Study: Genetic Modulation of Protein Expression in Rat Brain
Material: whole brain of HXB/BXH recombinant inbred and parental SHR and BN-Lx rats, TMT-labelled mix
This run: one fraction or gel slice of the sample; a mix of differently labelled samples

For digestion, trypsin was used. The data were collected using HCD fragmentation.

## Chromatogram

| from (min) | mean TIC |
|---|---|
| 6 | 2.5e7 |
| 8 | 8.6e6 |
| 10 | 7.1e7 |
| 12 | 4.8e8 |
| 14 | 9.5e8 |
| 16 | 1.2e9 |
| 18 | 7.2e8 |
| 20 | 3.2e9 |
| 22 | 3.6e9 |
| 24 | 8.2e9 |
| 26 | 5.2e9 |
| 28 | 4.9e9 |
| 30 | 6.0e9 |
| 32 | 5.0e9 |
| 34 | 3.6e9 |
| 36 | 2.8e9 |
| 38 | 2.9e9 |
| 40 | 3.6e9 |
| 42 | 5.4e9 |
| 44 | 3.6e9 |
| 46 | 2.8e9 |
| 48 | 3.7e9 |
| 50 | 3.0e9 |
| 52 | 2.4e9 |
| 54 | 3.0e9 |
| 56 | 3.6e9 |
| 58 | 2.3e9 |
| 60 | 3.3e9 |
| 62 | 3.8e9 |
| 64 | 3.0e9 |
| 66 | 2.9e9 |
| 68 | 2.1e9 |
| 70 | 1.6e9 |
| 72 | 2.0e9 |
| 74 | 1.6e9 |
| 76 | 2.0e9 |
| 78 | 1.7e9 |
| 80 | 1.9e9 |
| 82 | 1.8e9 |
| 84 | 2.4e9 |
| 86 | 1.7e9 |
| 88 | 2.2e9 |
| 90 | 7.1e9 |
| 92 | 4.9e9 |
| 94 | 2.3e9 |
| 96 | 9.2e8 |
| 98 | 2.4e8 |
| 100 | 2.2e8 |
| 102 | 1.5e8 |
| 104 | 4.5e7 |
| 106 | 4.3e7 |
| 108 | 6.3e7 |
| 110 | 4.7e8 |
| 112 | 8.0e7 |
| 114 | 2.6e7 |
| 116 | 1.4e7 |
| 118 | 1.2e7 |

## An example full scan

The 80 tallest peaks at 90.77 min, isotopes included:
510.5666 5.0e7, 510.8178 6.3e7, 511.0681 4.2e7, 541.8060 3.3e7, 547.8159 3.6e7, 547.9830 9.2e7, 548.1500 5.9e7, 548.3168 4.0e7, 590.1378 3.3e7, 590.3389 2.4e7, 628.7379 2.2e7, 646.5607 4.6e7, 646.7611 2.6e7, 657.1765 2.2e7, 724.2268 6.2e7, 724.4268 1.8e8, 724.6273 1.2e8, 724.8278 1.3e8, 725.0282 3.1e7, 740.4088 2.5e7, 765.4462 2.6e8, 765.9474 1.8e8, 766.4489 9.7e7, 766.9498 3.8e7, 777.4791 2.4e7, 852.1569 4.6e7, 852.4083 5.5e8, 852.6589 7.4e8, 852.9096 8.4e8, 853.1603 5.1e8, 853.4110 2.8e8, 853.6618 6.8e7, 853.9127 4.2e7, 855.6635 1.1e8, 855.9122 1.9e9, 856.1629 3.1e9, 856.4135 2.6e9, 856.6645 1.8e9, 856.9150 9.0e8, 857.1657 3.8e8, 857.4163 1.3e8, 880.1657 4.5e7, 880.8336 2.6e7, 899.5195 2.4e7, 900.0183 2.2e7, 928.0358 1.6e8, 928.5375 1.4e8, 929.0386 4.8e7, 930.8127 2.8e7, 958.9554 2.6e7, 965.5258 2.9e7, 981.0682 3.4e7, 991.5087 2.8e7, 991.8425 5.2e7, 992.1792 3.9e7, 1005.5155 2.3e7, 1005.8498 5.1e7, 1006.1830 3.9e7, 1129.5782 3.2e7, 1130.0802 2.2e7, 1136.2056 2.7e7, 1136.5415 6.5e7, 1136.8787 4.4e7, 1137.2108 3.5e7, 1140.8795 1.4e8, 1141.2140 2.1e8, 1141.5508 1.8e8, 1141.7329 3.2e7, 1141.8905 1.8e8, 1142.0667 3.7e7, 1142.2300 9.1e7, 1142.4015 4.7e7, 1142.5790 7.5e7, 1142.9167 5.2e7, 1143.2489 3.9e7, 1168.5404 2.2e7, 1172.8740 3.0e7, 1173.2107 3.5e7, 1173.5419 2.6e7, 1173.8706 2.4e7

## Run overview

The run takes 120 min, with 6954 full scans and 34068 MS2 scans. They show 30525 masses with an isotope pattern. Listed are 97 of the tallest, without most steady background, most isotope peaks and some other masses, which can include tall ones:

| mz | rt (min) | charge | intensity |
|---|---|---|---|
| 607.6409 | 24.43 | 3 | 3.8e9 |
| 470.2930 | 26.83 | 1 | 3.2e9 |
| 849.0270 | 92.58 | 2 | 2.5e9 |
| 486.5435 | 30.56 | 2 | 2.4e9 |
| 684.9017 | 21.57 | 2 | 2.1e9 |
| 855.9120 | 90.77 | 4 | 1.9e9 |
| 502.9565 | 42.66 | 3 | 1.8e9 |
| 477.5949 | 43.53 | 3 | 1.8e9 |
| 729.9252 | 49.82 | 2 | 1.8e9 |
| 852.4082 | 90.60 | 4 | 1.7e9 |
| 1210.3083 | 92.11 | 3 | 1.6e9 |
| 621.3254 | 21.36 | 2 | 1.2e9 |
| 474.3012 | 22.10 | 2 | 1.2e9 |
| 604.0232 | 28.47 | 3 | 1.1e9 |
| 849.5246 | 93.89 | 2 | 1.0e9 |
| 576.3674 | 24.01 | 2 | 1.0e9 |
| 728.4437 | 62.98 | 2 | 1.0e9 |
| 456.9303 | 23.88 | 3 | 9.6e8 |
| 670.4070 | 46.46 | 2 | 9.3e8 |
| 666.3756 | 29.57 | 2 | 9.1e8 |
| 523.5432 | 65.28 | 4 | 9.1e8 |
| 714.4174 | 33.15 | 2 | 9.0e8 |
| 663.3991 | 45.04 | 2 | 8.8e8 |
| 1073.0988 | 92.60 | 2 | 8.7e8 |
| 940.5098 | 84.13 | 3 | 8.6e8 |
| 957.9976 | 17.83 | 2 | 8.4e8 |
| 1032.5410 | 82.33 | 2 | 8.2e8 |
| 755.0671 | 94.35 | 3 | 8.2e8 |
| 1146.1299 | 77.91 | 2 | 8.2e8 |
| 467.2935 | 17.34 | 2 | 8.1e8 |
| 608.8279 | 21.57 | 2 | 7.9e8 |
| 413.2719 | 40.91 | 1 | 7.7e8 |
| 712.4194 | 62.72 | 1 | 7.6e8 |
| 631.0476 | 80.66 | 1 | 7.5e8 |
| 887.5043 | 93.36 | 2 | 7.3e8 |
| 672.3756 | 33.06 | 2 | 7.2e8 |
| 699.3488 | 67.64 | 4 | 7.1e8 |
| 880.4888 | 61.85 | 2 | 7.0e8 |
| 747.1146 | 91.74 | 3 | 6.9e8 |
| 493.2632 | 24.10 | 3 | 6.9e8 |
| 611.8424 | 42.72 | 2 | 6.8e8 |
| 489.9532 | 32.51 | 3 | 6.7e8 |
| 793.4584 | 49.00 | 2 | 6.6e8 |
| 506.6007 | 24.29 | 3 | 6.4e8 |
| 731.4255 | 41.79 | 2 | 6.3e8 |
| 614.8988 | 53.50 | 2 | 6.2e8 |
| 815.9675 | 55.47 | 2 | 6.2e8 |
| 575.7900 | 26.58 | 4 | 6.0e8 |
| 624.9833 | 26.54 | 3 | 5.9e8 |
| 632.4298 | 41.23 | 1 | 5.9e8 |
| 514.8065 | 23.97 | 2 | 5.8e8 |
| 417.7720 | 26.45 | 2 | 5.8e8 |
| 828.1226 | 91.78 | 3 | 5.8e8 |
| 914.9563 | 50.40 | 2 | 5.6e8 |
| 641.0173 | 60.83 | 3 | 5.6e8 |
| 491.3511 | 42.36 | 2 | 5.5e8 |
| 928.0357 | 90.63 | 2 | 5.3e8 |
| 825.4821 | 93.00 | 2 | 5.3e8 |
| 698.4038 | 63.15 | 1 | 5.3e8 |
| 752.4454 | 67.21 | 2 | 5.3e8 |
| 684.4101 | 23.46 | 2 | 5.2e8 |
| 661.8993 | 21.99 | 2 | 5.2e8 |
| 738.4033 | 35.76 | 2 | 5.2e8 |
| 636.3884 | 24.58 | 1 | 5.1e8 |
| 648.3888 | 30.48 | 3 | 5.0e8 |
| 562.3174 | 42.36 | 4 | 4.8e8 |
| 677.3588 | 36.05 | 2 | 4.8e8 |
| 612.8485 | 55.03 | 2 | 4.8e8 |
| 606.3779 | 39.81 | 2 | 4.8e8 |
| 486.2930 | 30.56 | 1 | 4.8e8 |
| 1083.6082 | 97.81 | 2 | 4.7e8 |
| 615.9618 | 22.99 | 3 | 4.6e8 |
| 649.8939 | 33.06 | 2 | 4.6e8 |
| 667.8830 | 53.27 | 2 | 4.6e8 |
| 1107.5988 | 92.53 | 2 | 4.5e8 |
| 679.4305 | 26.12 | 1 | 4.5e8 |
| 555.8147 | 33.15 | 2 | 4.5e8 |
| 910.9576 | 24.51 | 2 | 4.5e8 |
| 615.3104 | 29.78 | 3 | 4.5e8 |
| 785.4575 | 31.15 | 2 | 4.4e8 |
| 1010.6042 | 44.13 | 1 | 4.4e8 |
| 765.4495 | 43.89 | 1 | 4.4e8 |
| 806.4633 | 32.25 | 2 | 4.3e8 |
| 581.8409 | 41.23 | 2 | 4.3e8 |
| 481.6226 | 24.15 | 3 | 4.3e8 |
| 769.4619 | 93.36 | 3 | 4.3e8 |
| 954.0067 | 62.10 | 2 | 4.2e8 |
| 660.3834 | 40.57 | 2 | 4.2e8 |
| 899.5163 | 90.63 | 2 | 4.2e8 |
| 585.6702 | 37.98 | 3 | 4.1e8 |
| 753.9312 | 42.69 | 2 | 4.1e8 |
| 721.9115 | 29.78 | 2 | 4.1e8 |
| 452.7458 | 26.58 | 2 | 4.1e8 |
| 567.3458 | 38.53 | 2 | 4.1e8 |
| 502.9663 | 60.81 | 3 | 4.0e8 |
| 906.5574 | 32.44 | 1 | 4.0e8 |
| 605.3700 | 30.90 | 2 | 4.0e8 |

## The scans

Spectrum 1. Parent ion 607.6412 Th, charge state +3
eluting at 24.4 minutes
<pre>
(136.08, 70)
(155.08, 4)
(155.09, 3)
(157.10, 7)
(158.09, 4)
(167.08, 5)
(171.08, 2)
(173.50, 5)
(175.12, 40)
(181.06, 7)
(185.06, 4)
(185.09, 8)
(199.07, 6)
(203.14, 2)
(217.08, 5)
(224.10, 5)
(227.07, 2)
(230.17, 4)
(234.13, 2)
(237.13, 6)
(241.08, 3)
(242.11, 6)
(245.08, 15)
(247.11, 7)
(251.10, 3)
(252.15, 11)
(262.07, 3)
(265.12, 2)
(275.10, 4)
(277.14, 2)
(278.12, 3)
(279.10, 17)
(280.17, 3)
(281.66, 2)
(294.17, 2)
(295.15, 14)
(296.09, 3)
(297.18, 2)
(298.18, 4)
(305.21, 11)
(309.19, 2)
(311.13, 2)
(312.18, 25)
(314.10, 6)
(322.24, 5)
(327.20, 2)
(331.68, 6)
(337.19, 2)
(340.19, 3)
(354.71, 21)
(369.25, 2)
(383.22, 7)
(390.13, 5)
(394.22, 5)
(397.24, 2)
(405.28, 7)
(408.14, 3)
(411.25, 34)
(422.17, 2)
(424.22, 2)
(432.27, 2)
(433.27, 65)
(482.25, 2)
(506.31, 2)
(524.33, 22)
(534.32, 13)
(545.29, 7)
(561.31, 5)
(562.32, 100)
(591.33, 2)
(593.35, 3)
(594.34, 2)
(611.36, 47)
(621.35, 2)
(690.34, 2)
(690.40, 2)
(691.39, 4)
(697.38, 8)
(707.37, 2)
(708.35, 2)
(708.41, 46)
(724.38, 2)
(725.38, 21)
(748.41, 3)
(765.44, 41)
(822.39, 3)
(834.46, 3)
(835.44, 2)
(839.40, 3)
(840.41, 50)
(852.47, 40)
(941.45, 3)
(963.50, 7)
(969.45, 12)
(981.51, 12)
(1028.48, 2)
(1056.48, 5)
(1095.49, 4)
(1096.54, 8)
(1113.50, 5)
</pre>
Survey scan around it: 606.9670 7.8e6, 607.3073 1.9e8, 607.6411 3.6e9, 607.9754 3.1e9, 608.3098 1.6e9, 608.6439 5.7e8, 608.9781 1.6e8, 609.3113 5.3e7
Best hit: (+304.21)-QEYDESGPSIVHR [99%]
Protein: Actin, cytoplasmic 2 (Actg1, P63259) (or a close relative)
Peak identities: 136.08 = Imm-Y, 155.08 = int(GP), 157.10 = int(PS-CO), 158.09 = y(1)-NH3, 167.08 = int(PS-H2O), 175.12 = y(1), 185.09 = int(PS), 199.07 = int(ES-H2O), 217.08 = int(ES), 224.10 = int(SGP-H2O), 227.07 = int(DE-H2O), 237.13 = int(VH), 242.11 = int(SGP), 245.08 = int(DE), 251.10 = int(YD-CO), 279.10 = int(YD), 280.17 = int(PSI-H2O), 294.17 = y(2)-H2O, 295.15 = y(2)-NH3, 297.18 = y(5)-H2O^2, 298.18 = int(PSI), 305.21 = whole tag, 312.18 = y(2), 354.71 = y(6)^2, 383.22 = y(7)^2, 390.13 = int(EYD-H2O), 394.22 = y(3)-NH3, 397.24 = int(PSIV), 405.28 = a(1), 408.14 = int(EYD), 411.25 = y(3), 433.27 = b(1), 482.25 = y(9)-H2O^2, 524.33 = y(4), 534.32 = a(2), 545.29 = b(2)-NH3, 562.32 = b(2), 593.35 = y(5)-H2O, 594.34 = y(5)-NH3, 611.36 = y(5), 690.40 = y(6)-H2O, 691.39 = y(6)-NH3, 697.38 = a(3), 707.37 = b(3)-H2O, 708.35 = b(3)-NH3, 708.41 = y(6), 725.38 = b(3), 748.41 = y(7)-NH3, 765.44 = y(7), 822.39 = b(4)-H2O, 834.46 = y(8)-H2O, 835.44 = y(8)-NH3, 840.41 = b(4), 852.47 = y(8), 941.45 = a(5), 963.50 = y(9)-H2O, 969.45 = b(5), 981.51 = y(9), 1028.48 = a(6), 1056.48 = b(6), 1095.49 = b(7)-H2O, 1096.54 = y(10), 1113.50 = b(7)

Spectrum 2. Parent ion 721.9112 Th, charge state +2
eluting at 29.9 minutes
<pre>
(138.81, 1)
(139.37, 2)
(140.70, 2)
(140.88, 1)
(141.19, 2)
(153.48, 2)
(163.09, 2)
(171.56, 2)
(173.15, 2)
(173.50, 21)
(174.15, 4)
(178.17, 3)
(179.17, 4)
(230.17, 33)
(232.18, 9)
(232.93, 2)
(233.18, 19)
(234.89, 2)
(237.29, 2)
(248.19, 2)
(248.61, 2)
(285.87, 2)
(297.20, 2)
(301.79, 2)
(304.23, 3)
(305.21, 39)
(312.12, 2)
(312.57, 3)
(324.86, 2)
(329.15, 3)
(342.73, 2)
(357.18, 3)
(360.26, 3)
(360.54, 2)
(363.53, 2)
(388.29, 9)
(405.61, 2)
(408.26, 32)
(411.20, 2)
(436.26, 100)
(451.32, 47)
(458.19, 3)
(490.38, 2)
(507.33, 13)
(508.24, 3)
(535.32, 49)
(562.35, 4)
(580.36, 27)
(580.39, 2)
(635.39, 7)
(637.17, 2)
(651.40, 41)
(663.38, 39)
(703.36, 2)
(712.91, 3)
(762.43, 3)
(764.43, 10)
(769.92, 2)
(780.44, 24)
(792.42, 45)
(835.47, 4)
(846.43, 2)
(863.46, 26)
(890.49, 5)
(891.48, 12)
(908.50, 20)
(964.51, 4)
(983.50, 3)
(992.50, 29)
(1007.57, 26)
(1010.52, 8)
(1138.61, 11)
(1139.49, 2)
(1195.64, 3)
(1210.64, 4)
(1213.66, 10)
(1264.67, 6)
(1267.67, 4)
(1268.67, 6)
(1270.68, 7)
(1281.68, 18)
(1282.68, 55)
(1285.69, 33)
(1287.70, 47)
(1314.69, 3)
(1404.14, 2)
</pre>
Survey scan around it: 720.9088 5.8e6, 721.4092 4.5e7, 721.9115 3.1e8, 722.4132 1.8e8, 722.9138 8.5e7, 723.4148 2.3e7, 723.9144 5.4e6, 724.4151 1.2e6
Best hit: (+304.21)-MVQEAEK(+304.21) [99%]
Protein: Heat shock cognate 71 kDa protein (Hspa8, P63018)
Peak identities: 305.21 = whole tag, 329.15 = int(QEA), 357.18 = int(VQE), 408.26 = a(1), 436.26 = b(1), 451.32 = y(1), 458.19 = int(QEAE), 507.33 = a(2), 535.32 = b(2), 562.35 = y(2)-H2O, 580.36 = y(2), 635.39 = a(3), 651.40 = y(3), 663.38 = b(3), 712.91 = precursor-H2O^2, 762.43 = y(4)-H2O, 764.43 = a(4), 780.44 = y(4), 792.42 = b(4), 835.47 = a(5), 846.43 = b(5)-NH3, 863.46 = b(5), 890.49 = y(5)-H2O, 891.48 = y(5)-NH3, 908.50 = y(5), 964.51 = a(6), 992.50 = b(6), 1007.57 = y(6)

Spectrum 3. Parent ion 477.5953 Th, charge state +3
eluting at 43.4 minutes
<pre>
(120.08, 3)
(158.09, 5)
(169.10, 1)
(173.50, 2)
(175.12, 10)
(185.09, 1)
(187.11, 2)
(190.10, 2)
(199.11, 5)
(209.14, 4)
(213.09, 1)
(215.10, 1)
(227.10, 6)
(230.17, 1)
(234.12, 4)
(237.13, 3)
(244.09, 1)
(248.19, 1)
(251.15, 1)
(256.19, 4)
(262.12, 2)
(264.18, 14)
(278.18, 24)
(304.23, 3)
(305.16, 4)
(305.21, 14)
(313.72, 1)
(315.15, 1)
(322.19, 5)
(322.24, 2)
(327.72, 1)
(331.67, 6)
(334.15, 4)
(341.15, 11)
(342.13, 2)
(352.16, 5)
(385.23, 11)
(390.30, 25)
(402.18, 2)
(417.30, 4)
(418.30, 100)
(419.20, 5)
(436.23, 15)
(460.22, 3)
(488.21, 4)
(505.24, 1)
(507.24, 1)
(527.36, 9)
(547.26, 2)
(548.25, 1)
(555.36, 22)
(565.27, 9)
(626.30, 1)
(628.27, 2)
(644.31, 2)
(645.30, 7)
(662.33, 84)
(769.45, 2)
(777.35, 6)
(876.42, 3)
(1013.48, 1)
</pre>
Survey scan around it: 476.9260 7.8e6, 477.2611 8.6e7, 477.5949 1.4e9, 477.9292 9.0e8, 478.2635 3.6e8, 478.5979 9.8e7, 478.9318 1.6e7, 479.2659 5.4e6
Best hit: (+304.21)-LHVDPENFR [99%]
Protein: Hemoglobin subunit beta-1 (Hbb, P02091) (or a close relative)
Peak identities: 120.08 = Imm-F, 158.09 = y(1)-NH3, 175.12 = y(1), 185.09 = int(DP-CO), 187.11 = int(VD-CO), 199.11 = int(PE-CO), 209.14 = int(HV-CO), 213.09 = int(DP), 215.10 = int(VD), 227.10 = int(PE), 234.12 = int(NF-CO), 237.13 = int(HV), 244.09 = int(EN), 262.12 = int(NF), 278.18 = b(2)^2, 305.16 = y(2)-NH3, 305.21 = whole tag, 322.19 = y(2), 327.72 = b(3)^2, 331.67 = y(5)^2, 341.15 = int(PEN), 342.13 = int(DPE), 352.16 = int(HVD), 385.23 = b(4)^2, 390.30 = a(1), 418.30 = b(1), 419.20 = y(3)-NH3, 436.23 = y(3), 488.21 = int(PENF), 507.24 = y(8)^2, 527.36 = a(2), 547.26 = y(4)-H2O, 548.25 = y(4)-NH3, 555.36 = b(2), 565.27 = y(4), 644.31 = y(5)-H2O, 645.30 = y(5)-NH3, 662.33 = y(5), 769.45 = b(4), 777.35 = y(6), 876.42 = y(7), 1013.48 = y(8)

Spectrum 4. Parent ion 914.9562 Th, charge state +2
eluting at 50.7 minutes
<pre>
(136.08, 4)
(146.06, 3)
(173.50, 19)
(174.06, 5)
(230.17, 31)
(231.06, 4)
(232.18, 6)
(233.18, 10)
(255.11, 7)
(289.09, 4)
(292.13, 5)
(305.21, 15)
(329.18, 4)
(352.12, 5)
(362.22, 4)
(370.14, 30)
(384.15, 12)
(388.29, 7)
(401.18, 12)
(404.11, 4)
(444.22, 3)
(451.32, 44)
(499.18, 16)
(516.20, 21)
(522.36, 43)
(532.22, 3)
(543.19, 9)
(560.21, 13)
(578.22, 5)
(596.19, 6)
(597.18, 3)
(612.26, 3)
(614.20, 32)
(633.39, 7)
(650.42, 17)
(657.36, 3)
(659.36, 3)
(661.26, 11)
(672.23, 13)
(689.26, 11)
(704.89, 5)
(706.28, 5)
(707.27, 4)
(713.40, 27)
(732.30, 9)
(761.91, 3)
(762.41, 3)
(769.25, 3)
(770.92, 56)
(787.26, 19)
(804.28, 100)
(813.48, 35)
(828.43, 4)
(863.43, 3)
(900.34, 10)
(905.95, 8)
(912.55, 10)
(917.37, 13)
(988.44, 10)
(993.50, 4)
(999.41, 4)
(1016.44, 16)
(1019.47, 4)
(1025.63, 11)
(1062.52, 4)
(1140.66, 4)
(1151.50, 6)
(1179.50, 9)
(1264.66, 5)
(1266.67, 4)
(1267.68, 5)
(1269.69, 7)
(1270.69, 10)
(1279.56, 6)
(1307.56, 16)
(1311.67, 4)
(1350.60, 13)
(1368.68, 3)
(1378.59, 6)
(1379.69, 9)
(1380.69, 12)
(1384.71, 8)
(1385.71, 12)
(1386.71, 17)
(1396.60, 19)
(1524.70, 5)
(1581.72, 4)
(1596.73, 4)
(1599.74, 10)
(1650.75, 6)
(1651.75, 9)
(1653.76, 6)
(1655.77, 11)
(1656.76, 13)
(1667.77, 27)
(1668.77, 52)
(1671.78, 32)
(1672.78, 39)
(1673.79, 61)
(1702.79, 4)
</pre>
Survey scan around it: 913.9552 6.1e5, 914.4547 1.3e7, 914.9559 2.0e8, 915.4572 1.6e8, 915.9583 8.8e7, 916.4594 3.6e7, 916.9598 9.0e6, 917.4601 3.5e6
Best hit: (+42.01)-MDDREDLVYQAK(+304.21) [99%]
Protein: 14-3-3 protein epsilon (Ywhae, P62260)
Peak identities: 136.08 = Imm-Y, 146.06 = a(1), 174.06 = b(1), 231.06 = int(DD), 289.09 = b(2), 292.13 = int(YQ), 305.21 = whole tag, 401.18 = int(DRE), 404.11 = b(3), 451.32 = y(1), 516.20 = int(DDRE), 522.36 = y(2), 532.22 = a(4), 543.19 = b(4)-NH3, 560.21 = b(4), 633.39 = y(3)-NH3, 650.42 = y(3), 661.26 = a(5), 672.23 = b(5)-NH3, 689.26 = b(5), 704.89 = y(9)-NH3^2, 713.40 = y(9)^2, 761.91 = y(10)-H2O^2, 762.41 = y(10)-NH3^2, 770.92 = y(10)^2, 787.26 = b(6)-NH3, 804.28 = b(6), 813.48 = y(4), 828.43 = y(11)^2, 900.34 = b(7)-NH3, 905.95 = precursor-H2O^2, 912.55 = y(5), 917.37 = b(7), 988.44 = a(8), 999.41 = b(8)-NH3, 1016.44 = b(8), 1025.63 = y(6), 1140.66 = y(7), 1151.50 = a(9), 1179.50 = b(9), 1279.56 = a(10), 1307.56 = b(10), 1350.60 = a(11), 1378.59 = b(11)

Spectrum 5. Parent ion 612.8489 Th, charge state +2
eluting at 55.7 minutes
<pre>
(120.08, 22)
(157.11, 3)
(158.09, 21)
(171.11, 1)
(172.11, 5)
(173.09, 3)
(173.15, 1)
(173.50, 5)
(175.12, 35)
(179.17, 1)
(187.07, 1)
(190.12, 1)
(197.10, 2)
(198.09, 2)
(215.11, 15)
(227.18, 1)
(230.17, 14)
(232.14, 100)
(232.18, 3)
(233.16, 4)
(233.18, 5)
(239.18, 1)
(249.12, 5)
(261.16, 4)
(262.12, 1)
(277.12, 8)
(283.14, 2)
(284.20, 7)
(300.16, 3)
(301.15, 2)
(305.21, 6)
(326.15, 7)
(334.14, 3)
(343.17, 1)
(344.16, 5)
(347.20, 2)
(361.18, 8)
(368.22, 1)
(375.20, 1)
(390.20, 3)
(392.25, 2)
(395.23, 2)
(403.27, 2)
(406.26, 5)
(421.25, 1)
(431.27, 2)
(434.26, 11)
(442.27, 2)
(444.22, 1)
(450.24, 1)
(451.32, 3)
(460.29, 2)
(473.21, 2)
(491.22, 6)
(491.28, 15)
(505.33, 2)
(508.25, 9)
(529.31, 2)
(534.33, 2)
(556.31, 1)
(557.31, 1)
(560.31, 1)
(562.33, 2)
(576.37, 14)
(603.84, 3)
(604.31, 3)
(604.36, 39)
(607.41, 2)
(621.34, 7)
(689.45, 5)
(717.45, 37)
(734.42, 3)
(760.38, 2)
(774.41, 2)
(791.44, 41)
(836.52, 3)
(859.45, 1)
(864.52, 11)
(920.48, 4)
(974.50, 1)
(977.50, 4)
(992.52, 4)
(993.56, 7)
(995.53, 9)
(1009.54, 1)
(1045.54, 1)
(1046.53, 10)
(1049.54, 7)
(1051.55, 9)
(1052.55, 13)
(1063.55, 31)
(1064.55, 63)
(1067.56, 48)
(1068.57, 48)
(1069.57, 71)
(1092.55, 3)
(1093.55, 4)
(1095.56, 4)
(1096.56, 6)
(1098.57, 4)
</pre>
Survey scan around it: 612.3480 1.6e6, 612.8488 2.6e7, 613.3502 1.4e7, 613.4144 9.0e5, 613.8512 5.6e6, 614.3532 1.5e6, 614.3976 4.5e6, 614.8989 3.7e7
Best hit: (+304.21)-EGLLFEGR [99%]
Protein: Hexokinase-1 (Hk1, P05708)
Peak identities: 120.08 = Imm-F, 157.11 = y(1)-H2O, 158.09 = y(1)-NH3, 171.11 = int(GL), 175.12 = y(1), 187.07 = int(EG), 215.11 = y(2)-NH3, 227.18 = int(LL), 232.14 = y(2), 233.16 = int(LF-CO), 249.12 = int(FE-CO), 261.16 = int(LF), 277.12 = int(FE), 284.20 = int(GLL), 305.21 = whole tag, 334.14 = int(FEG), 343.17 = y(3)-H2O, 344.16 = y(3)-NH3, 361.18 = y(3), 390.20 = int(LFE), 406.26 = a(1), 431.27 = int(GLLF), 434.26 = b(1), 491.22 = y(4)-NH3, 491.28 = b(2), 508.25 = y(4), 576.37 = a(3), 603.84 = precursor-H2O^2, 604.31 = y(5)-NH3, 604.36 = b(3), 621.34 = y(5), 689.45 = a(4), 717.45 = b(4), 734.42 = y(6), 774.41 = y(7)-NH3, 791.44 = y(7), 836.52 = a(5), 864.52 = b(5), 993.56 = b(6)

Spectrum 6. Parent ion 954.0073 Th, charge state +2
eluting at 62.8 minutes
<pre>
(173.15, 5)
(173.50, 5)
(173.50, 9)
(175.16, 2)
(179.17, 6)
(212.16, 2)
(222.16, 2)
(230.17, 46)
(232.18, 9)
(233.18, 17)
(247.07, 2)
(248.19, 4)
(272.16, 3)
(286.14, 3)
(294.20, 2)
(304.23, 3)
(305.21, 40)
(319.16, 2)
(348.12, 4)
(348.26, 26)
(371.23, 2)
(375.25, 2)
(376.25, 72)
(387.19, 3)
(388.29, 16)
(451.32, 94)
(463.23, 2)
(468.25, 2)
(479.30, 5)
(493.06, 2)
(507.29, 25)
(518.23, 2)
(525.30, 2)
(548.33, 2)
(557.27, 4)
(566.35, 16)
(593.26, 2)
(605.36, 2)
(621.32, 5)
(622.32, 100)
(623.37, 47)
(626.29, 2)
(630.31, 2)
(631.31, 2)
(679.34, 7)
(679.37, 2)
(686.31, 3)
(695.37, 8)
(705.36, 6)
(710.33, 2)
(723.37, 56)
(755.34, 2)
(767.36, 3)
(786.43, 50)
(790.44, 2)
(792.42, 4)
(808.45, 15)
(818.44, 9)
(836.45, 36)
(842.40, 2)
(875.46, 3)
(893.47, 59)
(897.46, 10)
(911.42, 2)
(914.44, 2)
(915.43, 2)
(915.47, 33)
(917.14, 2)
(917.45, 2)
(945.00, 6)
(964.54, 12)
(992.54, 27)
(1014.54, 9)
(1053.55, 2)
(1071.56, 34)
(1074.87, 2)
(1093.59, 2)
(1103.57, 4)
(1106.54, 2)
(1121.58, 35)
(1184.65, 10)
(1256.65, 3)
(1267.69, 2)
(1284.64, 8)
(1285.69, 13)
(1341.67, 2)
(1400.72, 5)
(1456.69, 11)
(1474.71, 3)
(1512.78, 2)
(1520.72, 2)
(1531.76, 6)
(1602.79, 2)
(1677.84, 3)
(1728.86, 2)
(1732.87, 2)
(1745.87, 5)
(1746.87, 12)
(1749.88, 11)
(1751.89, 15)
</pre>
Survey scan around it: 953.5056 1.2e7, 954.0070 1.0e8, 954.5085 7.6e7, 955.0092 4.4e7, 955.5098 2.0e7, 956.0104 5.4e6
Best hit: (+304.21)-AMDTLGVEYGDK(+304.21) [99%]
Protein: Guanine nucleotide-binding protein G(o) subunit alpha (Gnao1, P59215)
Peak identities: 247.07 = int(MD), 272.16 = int(TLG), 286.14 = int(GVE), 305.21 = whole tag, 348.12 = int(MDT), 348.26 = a(1), 371.23 = int(TLGV), 376.25 = b(1), 387.19 = int(DTLG), 451.32 = y(1), 479.30 = a(2), 507.29 = b(2), 548.33 = y(2)-H2O, 566.35 = y(2), 605.36 = y(3)-H2O, 622.32 = b(3), 623.37 = y(3), 695.37 = a(4), 705.36 = b(4)-H2O, 723.37 = b(4), 786.43 = y(4), 808.45 = a(5), 818.44 = b(5)-H2O, 836.45 = b(5), 875.46 = b(6)-H2O, 893.47 = b(6), 897.46 = y(5)-H2O, 915.47 = y(5), 945.00 = precursor-H2O^2, 964.54 = a(7), 992.54 = b(7), 1014.54 = y(6), 1053.55 = y(7)-H2O, 1071.56 = y(7), 1093.59 = a(8), 1103.57 = b(8)-H2O, 1121.58 = b(8), 1184.65 = y(8), 1256.65 = a(9), 1267.69 = y(9)-H2O, 1284.64 = b(9), 1285.69 = y(9), 1341.67 = b(10), 1400.72 = y(10), 1456.69 = b(11), 1531.76 = y(11)

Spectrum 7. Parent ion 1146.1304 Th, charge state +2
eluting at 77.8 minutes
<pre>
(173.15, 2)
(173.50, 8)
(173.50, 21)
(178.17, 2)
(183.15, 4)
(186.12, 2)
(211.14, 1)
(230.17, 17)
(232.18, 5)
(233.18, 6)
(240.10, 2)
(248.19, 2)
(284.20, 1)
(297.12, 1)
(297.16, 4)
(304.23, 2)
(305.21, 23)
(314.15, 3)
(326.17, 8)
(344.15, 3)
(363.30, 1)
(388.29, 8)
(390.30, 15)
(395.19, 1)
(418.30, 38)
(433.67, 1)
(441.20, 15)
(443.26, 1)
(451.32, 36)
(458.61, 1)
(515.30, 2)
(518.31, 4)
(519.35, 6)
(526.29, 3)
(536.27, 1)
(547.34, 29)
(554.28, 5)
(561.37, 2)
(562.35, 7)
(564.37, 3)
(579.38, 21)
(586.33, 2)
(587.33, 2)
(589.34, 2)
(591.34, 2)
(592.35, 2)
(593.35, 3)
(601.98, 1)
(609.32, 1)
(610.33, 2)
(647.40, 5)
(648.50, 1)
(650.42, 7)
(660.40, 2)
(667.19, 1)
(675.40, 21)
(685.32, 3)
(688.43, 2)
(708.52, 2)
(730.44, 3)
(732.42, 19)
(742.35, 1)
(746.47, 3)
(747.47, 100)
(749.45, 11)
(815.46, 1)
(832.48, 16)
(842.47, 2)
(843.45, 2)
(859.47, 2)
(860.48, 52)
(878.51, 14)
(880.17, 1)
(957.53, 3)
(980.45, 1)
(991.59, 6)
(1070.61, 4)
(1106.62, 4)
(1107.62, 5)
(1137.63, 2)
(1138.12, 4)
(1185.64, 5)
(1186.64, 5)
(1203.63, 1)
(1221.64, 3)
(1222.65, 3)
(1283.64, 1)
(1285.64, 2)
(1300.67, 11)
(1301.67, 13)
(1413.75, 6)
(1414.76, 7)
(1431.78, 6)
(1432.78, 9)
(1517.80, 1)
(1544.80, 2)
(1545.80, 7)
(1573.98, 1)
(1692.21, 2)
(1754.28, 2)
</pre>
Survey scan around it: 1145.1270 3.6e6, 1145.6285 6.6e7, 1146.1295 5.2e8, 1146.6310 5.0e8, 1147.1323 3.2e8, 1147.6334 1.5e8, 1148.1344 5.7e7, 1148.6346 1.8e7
Best hit: (+304.21)-LEQGQPIDDLMPAQK(+304.21) [99%]
Protein: Creatine kinase B-type (Ckb, P07335)
Peak identities: 183.15 = int(PI-CO), 211.14 = int(PI), 297.16 = int(PAQ), 305.21 = whole tag, 314.15 = int(QGQ), 326.17 = int(PID), 344.15 = int(IDD), 390.30 = a(1), 418.30 = b(1), 441.20 = int(PIDD), 451.32 = y(1), 519.35 = a(2), 547.34 = b(2), 554.28 = int(PIDDL), 561.37 = y(2)-H2O, 562.35 = y(2)-NH3, 579.38 = y(2), 647.40 = a(3), 650.42 = y(3), 675.40 = b(3), 685.32 = int(PIDDLM), 730.44 = y(4)-NH3, 732.42 = b(4), 747.47 = y(4), 832.48 = a(5), 842.47 = b(5)-H2O, 843.45 = b(5)-NH3, 860.48 = b(5), 878.51 = y(5), 957.53 = b(6), 991.59 = y(6), 1070.61 = b(7), 1106.62 = y(7), 1137.63 = precursor-NH3^2, 1138.12 = precursor-NH3^2 M+1, 1185.64 = b(8), 1186.64 = b(8) M+1, 1203.63 = y(8)-H2O, 1221.64 = y(8), 1222.65 = y(8) M+1, 1283.64 = b(9)-NH3, 1300.67 = b(9), 1301.67 = b(9) M+1, 1413.75 = b(10), 1414.76 = y(10)-NH3, 1431.78 = y(10), 1432.78 = y(10) M+1, 1544.80 = b(11)

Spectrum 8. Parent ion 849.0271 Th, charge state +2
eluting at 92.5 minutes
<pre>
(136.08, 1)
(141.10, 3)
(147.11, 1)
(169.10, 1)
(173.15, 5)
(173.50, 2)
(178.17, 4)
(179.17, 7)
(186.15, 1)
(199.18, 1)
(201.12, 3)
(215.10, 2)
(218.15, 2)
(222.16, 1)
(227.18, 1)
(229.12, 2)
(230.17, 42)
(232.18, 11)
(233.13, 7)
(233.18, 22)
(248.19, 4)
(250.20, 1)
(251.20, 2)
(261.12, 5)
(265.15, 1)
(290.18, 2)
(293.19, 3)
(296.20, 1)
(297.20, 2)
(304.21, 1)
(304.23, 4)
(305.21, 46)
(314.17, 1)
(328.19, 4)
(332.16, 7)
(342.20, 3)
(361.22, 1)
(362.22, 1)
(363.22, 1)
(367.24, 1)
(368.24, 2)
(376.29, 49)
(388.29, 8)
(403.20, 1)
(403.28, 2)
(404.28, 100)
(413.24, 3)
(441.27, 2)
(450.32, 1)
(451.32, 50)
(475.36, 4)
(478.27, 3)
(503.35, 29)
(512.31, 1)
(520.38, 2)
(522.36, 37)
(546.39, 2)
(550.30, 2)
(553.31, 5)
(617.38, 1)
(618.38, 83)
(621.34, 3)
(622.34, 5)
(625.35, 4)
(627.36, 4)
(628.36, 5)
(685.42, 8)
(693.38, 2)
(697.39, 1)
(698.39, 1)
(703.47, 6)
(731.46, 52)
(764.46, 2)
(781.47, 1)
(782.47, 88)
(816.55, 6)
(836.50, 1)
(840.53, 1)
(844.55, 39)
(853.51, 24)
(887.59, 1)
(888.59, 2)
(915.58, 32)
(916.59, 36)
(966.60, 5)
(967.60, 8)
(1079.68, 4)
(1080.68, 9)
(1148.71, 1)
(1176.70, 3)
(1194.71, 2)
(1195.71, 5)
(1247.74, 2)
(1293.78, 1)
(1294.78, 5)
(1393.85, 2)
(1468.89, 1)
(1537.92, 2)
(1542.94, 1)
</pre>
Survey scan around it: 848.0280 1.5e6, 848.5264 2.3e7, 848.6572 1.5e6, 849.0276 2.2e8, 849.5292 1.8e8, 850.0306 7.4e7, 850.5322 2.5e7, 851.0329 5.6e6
Best hit: (+304.21)-VVDLLAPYAK(+304.21) [99%]
Protein: ATP synthase F(1) complex catalytic subunit beta, mitochondrial (Atp5f1b, P10719)
Peak identities: 136.08 = Imm-Y, 141.10 = int(AP-CO), 169.10 = int(AP), 199.18 = int(LL-CO), 201.12 = int(DL-CO), 215.10 = int(VD), 227.18 = int(LL), 229.12 = int(DL), 233.13 = int(PY-CO), 261.12 = int(PY), 305.21 = whole tag, 328.19 = int(VDL), 332.16 = int(APY), 342.20 = int(DLL), 376.29 = a(1), 403.20 = int(APYA), 404.28 = b(1), 413.24 = int(DLLA), 441.27 = int(VDLL), 451.32 = y(1), 475.36 = a(2), 503.35 = b(2), 522.36 = y(2), 618.38 = b(3), 685.42 = y(3), 703.47 = a(4), 731.46 = b(4), 764.46 = y(4)-H2O, 782.47 = y(4), 816.55 = a(5), 844.55 = b(5), 853.51 = y(5), 887.59 = a(6), 888.59 = a(6) M+1, 915.58 = b(6), 916.59 = b(6) M+1, 966.60 = y(6), 1079.68 = y(7), 1176.70 = y(8)-H2O, 1194.71 = y(8), 1293.78 = y(9)

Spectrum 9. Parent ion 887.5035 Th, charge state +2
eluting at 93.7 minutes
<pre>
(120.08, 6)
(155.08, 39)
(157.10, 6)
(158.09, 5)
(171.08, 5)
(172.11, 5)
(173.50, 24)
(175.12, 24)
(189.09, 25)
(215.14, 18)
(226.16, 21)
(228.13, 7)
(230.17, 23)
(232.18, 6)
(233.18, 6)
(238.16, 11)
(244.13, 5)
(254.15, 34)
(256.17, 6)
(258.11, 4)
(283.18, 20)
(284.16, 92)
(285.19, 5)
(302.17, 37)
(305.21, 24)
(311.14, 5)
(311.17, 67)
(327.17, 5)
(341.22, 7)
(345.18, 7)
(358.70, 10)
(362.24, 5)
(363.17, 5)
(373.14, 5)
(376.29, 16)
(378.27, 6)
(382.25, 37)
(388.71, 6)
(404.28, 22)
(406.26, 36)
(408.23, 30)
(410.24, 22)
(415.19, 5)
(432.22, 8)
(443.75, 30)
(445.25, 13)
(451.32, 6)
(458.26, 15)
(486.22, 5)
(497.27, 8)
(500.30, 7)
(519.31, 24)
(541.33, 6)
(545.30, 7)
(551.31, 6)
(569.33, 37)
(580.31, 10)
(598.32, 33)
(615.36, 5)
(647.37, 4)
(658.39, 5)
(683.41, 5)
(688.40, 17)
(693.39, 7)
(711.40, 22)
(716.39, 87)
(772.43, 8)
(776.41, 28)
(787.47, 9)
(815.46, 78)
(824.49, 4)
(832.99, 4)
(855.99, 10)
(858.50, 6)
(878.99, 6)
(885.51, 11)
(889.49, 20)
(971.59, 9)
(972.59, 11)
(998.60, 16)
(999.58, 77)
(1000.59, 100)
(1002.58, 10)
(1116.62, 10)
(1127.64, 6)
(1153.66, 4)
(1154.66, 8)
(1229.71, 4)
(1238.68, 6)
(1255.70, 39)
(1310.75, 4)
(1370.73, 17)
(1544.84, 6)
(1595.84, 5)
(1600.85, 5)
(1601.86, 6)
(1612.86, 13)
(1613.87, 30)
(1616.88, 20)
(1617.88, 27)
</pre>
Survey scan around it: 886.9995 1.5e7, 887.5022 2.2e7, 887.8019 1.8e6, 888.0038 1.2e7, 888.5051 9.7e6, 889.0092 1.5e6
Best hit: (+304.21)-VDQEIINIIQER [99%]
Protein: NADH dehydrogenase [ubiquinone] 1 beta subcomplex subunit 10 (Ndufb10, A6HCX0)
Peak identities: 158.09 = y(1)-NH3, 175.12 = y(1), 305.21 = whole tag, 376.29 = a(1), 404.28 = b(1), 415.19 = y(3)-NH3, 432.22 = y(3), 519.31 = b(2), 545.30 = y(4), 647.37 = b(3), 658.39 = y(5), 772.43 = y(6), 776.41 = b(4), 878.99 = precursor-NH3^2, 885.51 = y(7), 889.49 = b(5), 998.60 = y(8), 1002.58 = b(6), 1116.62 = b(7), 1127.64 = y(9), 1229.71 = b(8), 1238.68 = y(10)-NH3, 1255.70 = y(10), 1370.73 = y(11)

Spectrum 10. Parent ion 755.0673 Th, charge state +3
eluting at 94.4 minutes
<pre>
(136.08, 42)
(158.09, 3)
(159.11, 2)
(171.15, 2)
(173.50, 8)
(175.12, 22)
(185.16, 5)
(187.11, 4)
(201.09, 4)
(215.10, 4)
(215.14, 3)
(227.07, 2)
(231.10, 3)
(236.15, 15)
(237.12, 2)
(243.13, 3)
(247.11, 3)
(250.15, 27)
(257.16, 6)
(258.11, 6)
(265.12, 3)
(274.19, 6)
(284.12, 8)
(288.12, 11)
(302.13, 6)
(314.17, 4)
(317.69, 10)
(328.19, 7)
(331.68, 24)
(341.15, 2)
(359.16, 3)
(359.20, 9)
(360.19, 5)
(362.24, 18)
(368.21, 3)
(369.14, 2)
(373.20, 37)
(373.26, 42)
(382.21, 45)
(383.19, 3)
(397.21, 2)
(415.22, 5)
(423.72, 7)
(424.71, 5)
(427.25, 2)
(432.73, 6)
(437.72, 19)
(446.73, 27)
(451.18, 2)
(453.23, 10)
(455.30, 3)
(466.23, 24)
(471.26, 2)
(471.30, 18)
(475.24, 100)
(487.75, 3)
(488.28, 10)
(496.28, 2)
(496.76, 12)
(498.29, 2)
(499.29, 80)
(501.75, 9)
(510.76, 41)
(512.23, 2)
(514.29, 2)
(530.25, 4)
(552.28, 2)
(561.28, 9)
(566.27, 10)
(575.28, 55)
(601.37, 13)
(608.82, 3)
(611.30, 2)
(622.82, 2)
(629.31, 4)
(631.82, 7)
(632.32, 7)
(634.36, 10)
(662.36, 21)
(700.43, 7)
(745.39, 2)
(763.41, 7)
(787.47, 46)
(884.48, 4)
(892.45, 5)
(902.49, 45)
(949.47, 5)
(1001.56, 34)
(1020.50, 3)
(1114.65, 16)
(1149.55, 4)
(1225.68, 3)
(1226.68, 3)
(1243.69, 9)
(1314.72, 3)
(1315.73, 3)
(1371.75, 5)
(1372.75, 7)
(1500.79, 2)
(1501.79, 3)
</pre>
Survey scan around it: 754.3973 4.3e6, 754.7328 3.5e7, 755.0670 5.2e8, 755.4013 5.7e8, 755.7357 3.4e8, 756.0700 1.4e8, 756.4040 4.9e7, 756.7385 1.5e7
Best hit: (+304.21)-GHYTEGAELVDSVLDVVR [99%]
Protein: Tubulin beta-3 chain (Tubb3, Q4QRB4) (or a close relative)
Peak identities: 136.08 = Imm-Y, 158.09 = y(1)-NH3, 159.11 = int(SV-CO), 175.12 = y(1), 187.11 = int(SV), 201.09 = int(AE), 215.10 = int(VD), 215.14 = int(EL-CO), 231.10 = int(TE), 237.12 = int(YT-CO), 243.13 = int(EL), 247.11 = int(YT-H2O), 250.15 = b(2)^2, 257.16 = y(2)-NH3, 258.11 = int(EGA), 265.12 = int(YT), 274.19 = y(2), 284.12 = int(VDS-H2O), 288.12 = int(TEG), 302.13 = int(VDS), 314.17 = int(AEL), 328.19 = int(LVD), 331.68 = b(3)^2, 359.16 = int(TEGA), 362.24 = b(1), 373.20 = b(4)-H2O^2, 373.26 = y(3), 382.21 = b(4)^2, 415.22 = int(LVDS), 427.25 = int(VLDV), 437.72 = b(5)-H2O^2, 446.73 = b(5)^2, 451.18 = int(YTEG), 466.23 = b(6)-H2O^2, 471.26 = y(4)-NH3, 471.30 = a(2), 475.24 = b(6)^2, 488.28 = y(4), 499.29 = b(2), 501.75 = b(7)-H2O^2, 510.76 = b(7)^2, 566.27 = b(8)-H2O^2, 575.28 = b(8)^2, 601.37 = y(5), 622.82 = b(9)-H2O^2, 631.82 = b(9)^2, 632.32 = b(9)^2 M+1, 634.36 = a(3), 662.36 = b(3), 700.43 = y(6), 745.39 = b(4)-H2O, 763.41 = b(4), 787.47 = y(7), 884.48 = y(8)-H2O, 892.45 = b(5), 902.49 = y(8), 949.47 = b(6), 1001.56 = y(9), 1020.50 = b(7), 1114.65 = y(10), 1149.55 = b(8), 1225.68 = y(11)-H2O, 1226.68 = y(11)-H2O M+1, 1243.69 = y(11), 1314.72 = y(12), 1315.73 = y(12) M+1, 1371.75 = y(13), 1372.75 = y(13) M+1, 1500.79 = y(14), 1501.79 = y(14) M+1

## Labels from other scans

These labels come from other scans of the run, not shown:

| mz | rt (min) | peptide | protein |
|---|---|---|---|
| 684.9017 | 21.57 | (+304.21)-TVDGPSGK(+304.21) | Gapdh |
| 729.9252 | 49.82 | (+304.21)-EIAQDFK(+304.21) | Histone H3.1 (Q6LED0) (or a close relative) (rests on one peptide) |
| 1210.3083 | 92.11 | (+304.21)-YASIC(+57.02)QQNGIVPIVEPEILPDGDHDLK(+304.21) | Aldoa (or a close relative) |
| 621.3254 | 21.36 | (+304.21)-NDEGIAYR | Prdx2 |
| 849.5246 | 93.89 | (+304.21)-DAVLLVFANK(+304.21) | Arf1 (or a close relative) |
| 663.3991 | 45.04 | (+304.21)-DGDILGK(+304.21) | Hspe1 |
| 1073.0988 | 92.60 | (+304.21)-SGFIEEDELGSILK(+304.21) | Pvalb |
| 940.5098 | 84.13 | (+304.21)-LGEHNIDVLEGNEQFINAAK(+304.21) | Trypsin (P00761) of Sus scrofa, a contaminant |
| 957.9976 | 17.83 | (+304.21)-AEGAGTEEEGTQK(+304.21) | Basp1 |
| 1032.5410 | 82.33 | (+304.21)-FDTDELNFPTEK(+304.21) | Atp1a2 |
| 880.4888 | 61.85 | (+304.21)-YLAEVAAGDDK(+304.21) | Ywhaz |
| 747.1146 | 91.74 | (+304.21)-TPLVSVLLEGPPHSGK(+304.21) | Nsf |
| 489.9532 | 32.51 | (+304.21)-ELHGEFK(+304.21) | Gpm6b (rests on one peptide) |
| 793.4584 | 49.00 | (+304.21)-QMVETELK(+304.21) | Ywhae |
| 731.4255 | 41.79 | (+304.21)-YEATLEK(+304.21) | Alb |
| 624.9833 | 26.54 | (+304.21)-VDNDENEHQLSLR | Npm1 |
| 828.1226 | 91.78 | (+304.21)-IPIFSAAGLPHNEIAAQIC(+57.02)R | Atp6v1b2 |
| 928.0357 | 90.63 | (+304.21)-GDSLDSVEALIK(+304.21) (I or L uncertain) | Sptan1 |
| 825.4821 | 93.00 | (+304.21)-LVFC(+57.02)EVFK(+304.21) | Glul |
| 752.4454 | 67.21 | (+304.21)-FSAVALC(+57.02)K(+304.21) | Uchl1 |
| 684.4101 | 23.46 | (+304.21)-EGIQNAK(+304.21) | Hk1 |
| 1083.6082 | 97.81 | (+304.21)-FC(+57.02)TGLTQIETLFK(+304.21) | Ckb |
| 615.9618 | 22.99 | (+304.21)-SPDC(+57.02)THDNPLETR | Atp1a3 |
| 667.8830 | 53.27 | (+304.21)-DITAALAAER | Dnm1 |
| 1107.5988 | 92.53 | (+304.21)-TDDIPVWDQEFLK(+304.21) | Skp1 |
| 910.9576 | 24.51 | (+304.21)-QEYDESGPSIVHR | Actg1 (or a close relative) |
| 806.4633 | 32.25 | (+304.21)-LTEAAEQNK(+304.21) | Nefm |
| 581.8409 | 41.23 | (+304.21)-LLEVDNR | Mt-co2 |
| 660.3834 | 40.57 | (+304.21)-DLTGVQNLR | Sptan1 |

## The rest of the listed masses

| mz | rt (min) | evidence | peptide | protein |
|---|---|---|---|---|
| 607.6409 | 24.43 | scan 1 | (+304.21)-QEYDESGPSIVHR | Actg1 (or a close relative) |
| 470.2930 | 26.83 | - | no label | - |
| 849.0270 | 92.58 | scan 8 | (+304.21)-VVDLLAPYAK(+304.21) | Atp5f1b |
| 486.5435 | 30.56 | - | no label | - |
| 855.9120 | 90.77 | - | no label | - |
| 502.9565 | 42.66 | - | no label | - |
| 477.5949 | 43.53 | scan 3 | (+304.21)-LHVDPENFR | Hbb (or a close relative) |
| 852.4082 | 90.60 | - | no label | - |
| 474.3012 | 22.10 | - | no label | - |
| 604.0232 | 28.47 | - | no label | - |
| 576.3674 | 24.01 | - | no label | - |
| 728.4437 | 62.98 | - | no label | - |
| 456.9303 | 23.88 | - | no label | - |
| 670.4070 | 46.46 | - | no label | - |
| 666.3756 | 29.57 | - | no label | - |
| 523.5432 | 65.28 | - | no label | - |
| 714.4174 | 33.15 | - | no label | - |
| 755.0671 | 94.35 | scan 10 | (+304.21)-GHYTEGAELVDSVLDVVR | Tubb3 (or a close relative) |
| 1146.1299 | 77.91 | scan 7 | (+304.21)-LEQGQPIDDLMPAQK(+304.21) | Ckb |
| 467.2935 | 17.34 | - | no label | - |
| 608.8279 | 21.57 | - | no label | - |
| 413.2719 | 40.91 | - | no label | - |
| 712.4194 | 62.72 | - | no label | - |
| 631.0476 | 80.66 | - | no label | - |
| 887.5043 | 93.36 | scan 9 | (+304.21)-VDQEIINIIQER | Ndufb10 |
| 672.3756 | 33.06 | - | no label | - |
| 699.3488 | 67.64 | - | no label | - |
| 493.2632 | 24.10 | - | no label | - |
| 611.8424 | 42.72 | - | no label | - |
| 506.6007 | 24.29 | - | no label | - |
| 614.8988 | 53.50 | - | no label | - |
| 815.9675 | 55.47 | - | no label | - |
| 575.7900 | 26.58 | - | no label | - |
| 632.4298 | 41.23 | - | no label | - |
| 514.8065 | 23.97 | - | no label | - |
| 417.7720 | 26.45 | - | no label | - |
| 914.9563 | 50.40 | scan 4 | (+42.01)-MDDREDLVYQAK(+304.21) | Ywhae |
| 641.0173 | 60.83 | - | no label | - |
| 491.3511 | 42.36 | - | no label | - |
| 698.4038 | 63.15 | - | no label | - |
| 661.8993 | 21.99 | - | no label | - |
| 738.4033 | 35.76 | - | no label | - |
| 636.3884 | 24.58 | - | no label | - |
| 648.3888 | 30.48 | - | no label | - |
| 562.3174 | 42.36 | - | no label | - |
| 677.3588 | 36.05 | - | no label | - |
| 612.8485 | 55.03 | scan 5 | (+304.21)-EGLLFEGR | Hk1 |
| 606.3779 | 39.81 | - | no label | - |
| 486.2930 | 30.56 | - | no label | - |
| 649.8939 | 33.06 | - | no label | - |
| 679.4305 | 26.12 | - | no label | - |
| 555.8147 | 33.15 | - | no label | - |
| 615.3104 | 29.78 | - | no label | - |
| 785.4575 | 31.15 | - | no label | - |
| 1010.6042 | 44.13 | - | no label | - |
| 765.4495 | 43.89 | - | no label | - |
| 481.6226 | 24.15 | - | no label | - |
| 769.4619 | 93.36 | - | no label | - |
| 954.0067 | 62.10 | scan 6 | (+304.21)-AMDTLGVEYGDK(+304.21) | Gnao1 |
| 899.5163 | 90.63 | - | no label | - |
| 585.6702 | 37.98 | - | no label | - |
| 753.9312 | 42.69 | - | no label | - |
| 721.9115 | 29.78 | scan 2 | (+304.21)-MVQEAEK(+304.21) | Hspa8 |
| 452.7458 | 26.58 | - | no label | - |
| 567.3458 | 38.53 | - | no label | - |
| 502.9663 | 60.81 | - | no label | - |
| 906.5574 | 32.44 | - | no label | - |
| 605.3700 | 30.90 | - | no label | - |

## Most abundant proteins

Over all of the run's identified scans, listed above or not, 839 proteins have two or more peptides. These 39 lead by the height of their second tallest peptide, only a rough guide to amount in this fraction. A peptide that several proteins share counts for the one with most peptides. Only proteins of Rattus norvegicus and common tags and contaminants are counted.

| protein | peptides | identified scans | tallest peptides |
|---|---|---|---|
| Albumin (Alb, P02770) | 7 | 34 | 6.9e8 6.3e8 1.5e8 |
| 14-3-3 protein epsilon (Ywhae, P62260) | 6 | 71 | 6.6e8 5.6e8 3.5e8 |
| Hexokinase-1 (Hk1, P05708) | 5 | 15 | 5.2e8 4.8e8 2.6e8 |
| Creatine kinase B-type (Ckb, P07335) | 4 | 95 | 8.2e8 4.7e8 1.1e8 |
| Spectrin alpha chain, non-erythrocytic 1 (Sptan1, P16086) | 24 | 66 | 5.3e8 4.2e8 2.8e8 |
| Guanine nucleotide-binding protein G(o) subunit alpha (Gnao1, P59215) | 4 | 41 | 4.2e8 3.8e8 5.6e7 |
| Vesicle-fusing ATPase (Nsf, Q9QUL6) | 4 | 29 | 6.9e8 3.8e8 1.3e8 |
| 14-3-3 protein zeta/delta (Ywhaz, P63102) | 5 | 24 | 7.0e8 3.5e8 3.1e7 |
| Sodium/potassium-transporting ATPase subunit alpha-2 (Atp1a2, P06686) | 10 | 76 | 8.2e8 3.3e8 3.3e8 |
| Actin, cytoplasmic 2 (Actg1, P63259) | 8 | 38 | 3.8e9 3.2e8 4.4e7 |
| Neurofilament light polypeptide (Nefl, P19527) | 5 | 22 | 3.6e8 3.2e8 1.4e8 |
| Neuromodulin (Gap43, P07936) | 4 | 24 | 3.6e8 3.1e8 3.1e7 |
| Tubulin beta-3 chain (Tubb3, Q4QRB4) | 7 | 54 | 8.2e8 3.0e8 1.0e8 |
| Spectrin beta chain (Sptbn1, A6JQC5) | 17 | 45 | 3.0e8 2.8e8 1.4e8 |
| Heat shock cognate 71 kDa protein (Hspa8, P63018) | 7 | 36 | 4.1e8 2.8e8 1.8e8 |
| S-phase kinase-associated protein 1 (Skp1, Q6PEC4) | 3 | 7 | 4.5e8 2.6e8 6.7e6 |
| NADH dehydrogenase [ubiquinone] 1 beta subcomplex subunit 10 (Ndufb10, A6HCX0) | 2 | 10 | 7.3e8 2.5e8 |
| Brain abundant, membrane attached signal protein 1 (Basp1, A0ABK0LPS0) | 3 | 12 | 8.4e8 2.4e8 2.2e6 |
| Alpha-internexin (Ina, P23565) | 9 | 29 | 3.1e8 2.3e8 1.8e8 |
| Glial fibrillary acidic protein (Gfap, P47819) | 6 | 15 | 3.6e8 2.0e8 7.7e7 |
| Vimentin (Vim, P31000) | 5 | 18 | 1.9e8 1.9e8 1.2e8 |
| Sarcoplasmic/endoplasmic reticulum calcium ATPase 2 (Atp2a2, P11507) | 6 | 24 | 3.3e8 1.8e8 4.3e7 |
| 2',3'-cyclic-nucleotide 3'-phosphodiesterase (Cnp, P13233) | 3 | 14 | 1.8e8 1.8e8 3.7e7 |
| ADP-ribosylation factor 1 (Arf1, P84079) (or a close relative) | 3 | 8 | 1.0e9 1.8e8 6.1e6 |
| V-type proton ATPase 116 kDa subunit a 1 (Atp6v0a1, P25286) | 6 | 28 | 2.1e8 1.7e8 1.2e7 |
| Sodium/potassium-transporting ATPase subunit alpha-3 (Atp1a3, P06687) | 4 | 14 | 4.6e8 1.7e8 3.5e6 |
| Chronophin (Pdxp, Q8VD52) | 2 | 9 | 2.3e8 1.7e8 |
| Synapsin-1 (Syn1, P09951) | 4 | 31 | 1.9e8 1.6e8 1.2e8 |
| Clathrin heavy chain 1 (Cltc, P11442) | 8 | 24 | 2.8e8 1.6e8 8.9e7 |
| AP-2 complex subunit beta (Ap2b1, P62944) | 4 | 22 | 1.9e8 1.6e8 3.5e6 |
| ATP synthase F(1) complex subunit alpha, mitochondrial (Atp5f1a, P15999) | 6 | 42 | 1.7e8 1.2e8 1.3e7 |
| Neurofilament medium polypeptide (Nefm, P12839) | 12 | 26 | 4.3e8 1.2e8 3.9e7 |
| Parvalbumin alpha (Pvalb, P02625) | 4 | 16 | 8.7e8 1.2e8 5.7e7 |
| Protein phosphatase 2 scaffold subunit A alpha (Ppp2r1a, A0ABK0M661) | 2 | 4 | 2.8e8 1.2e8 |
| Neurochondrin (Ncdn, O35095) | 3 | 7 | 2.8e8 1.1e8 5.3e6 |
| Myosin-10 (Myh10, Q9JLT0) | 14 | 50 | 1.3e8 1.0e8 8.2e7 |
| Microtubule-associated protein 1B (Map1b, P15205) | 16 | 48 | 3.0e8 1.0e8 9.5e7 |
| Alpha-actinin-1 (Actn1, Q9Z1P2) | 7 | 14 | 1.2e8 1.0e8 6.0e7 |
| Tenascin-R (Tnr, Q05546) | 5 | 8 | 1.8e8 1.0e8 5.2e6 |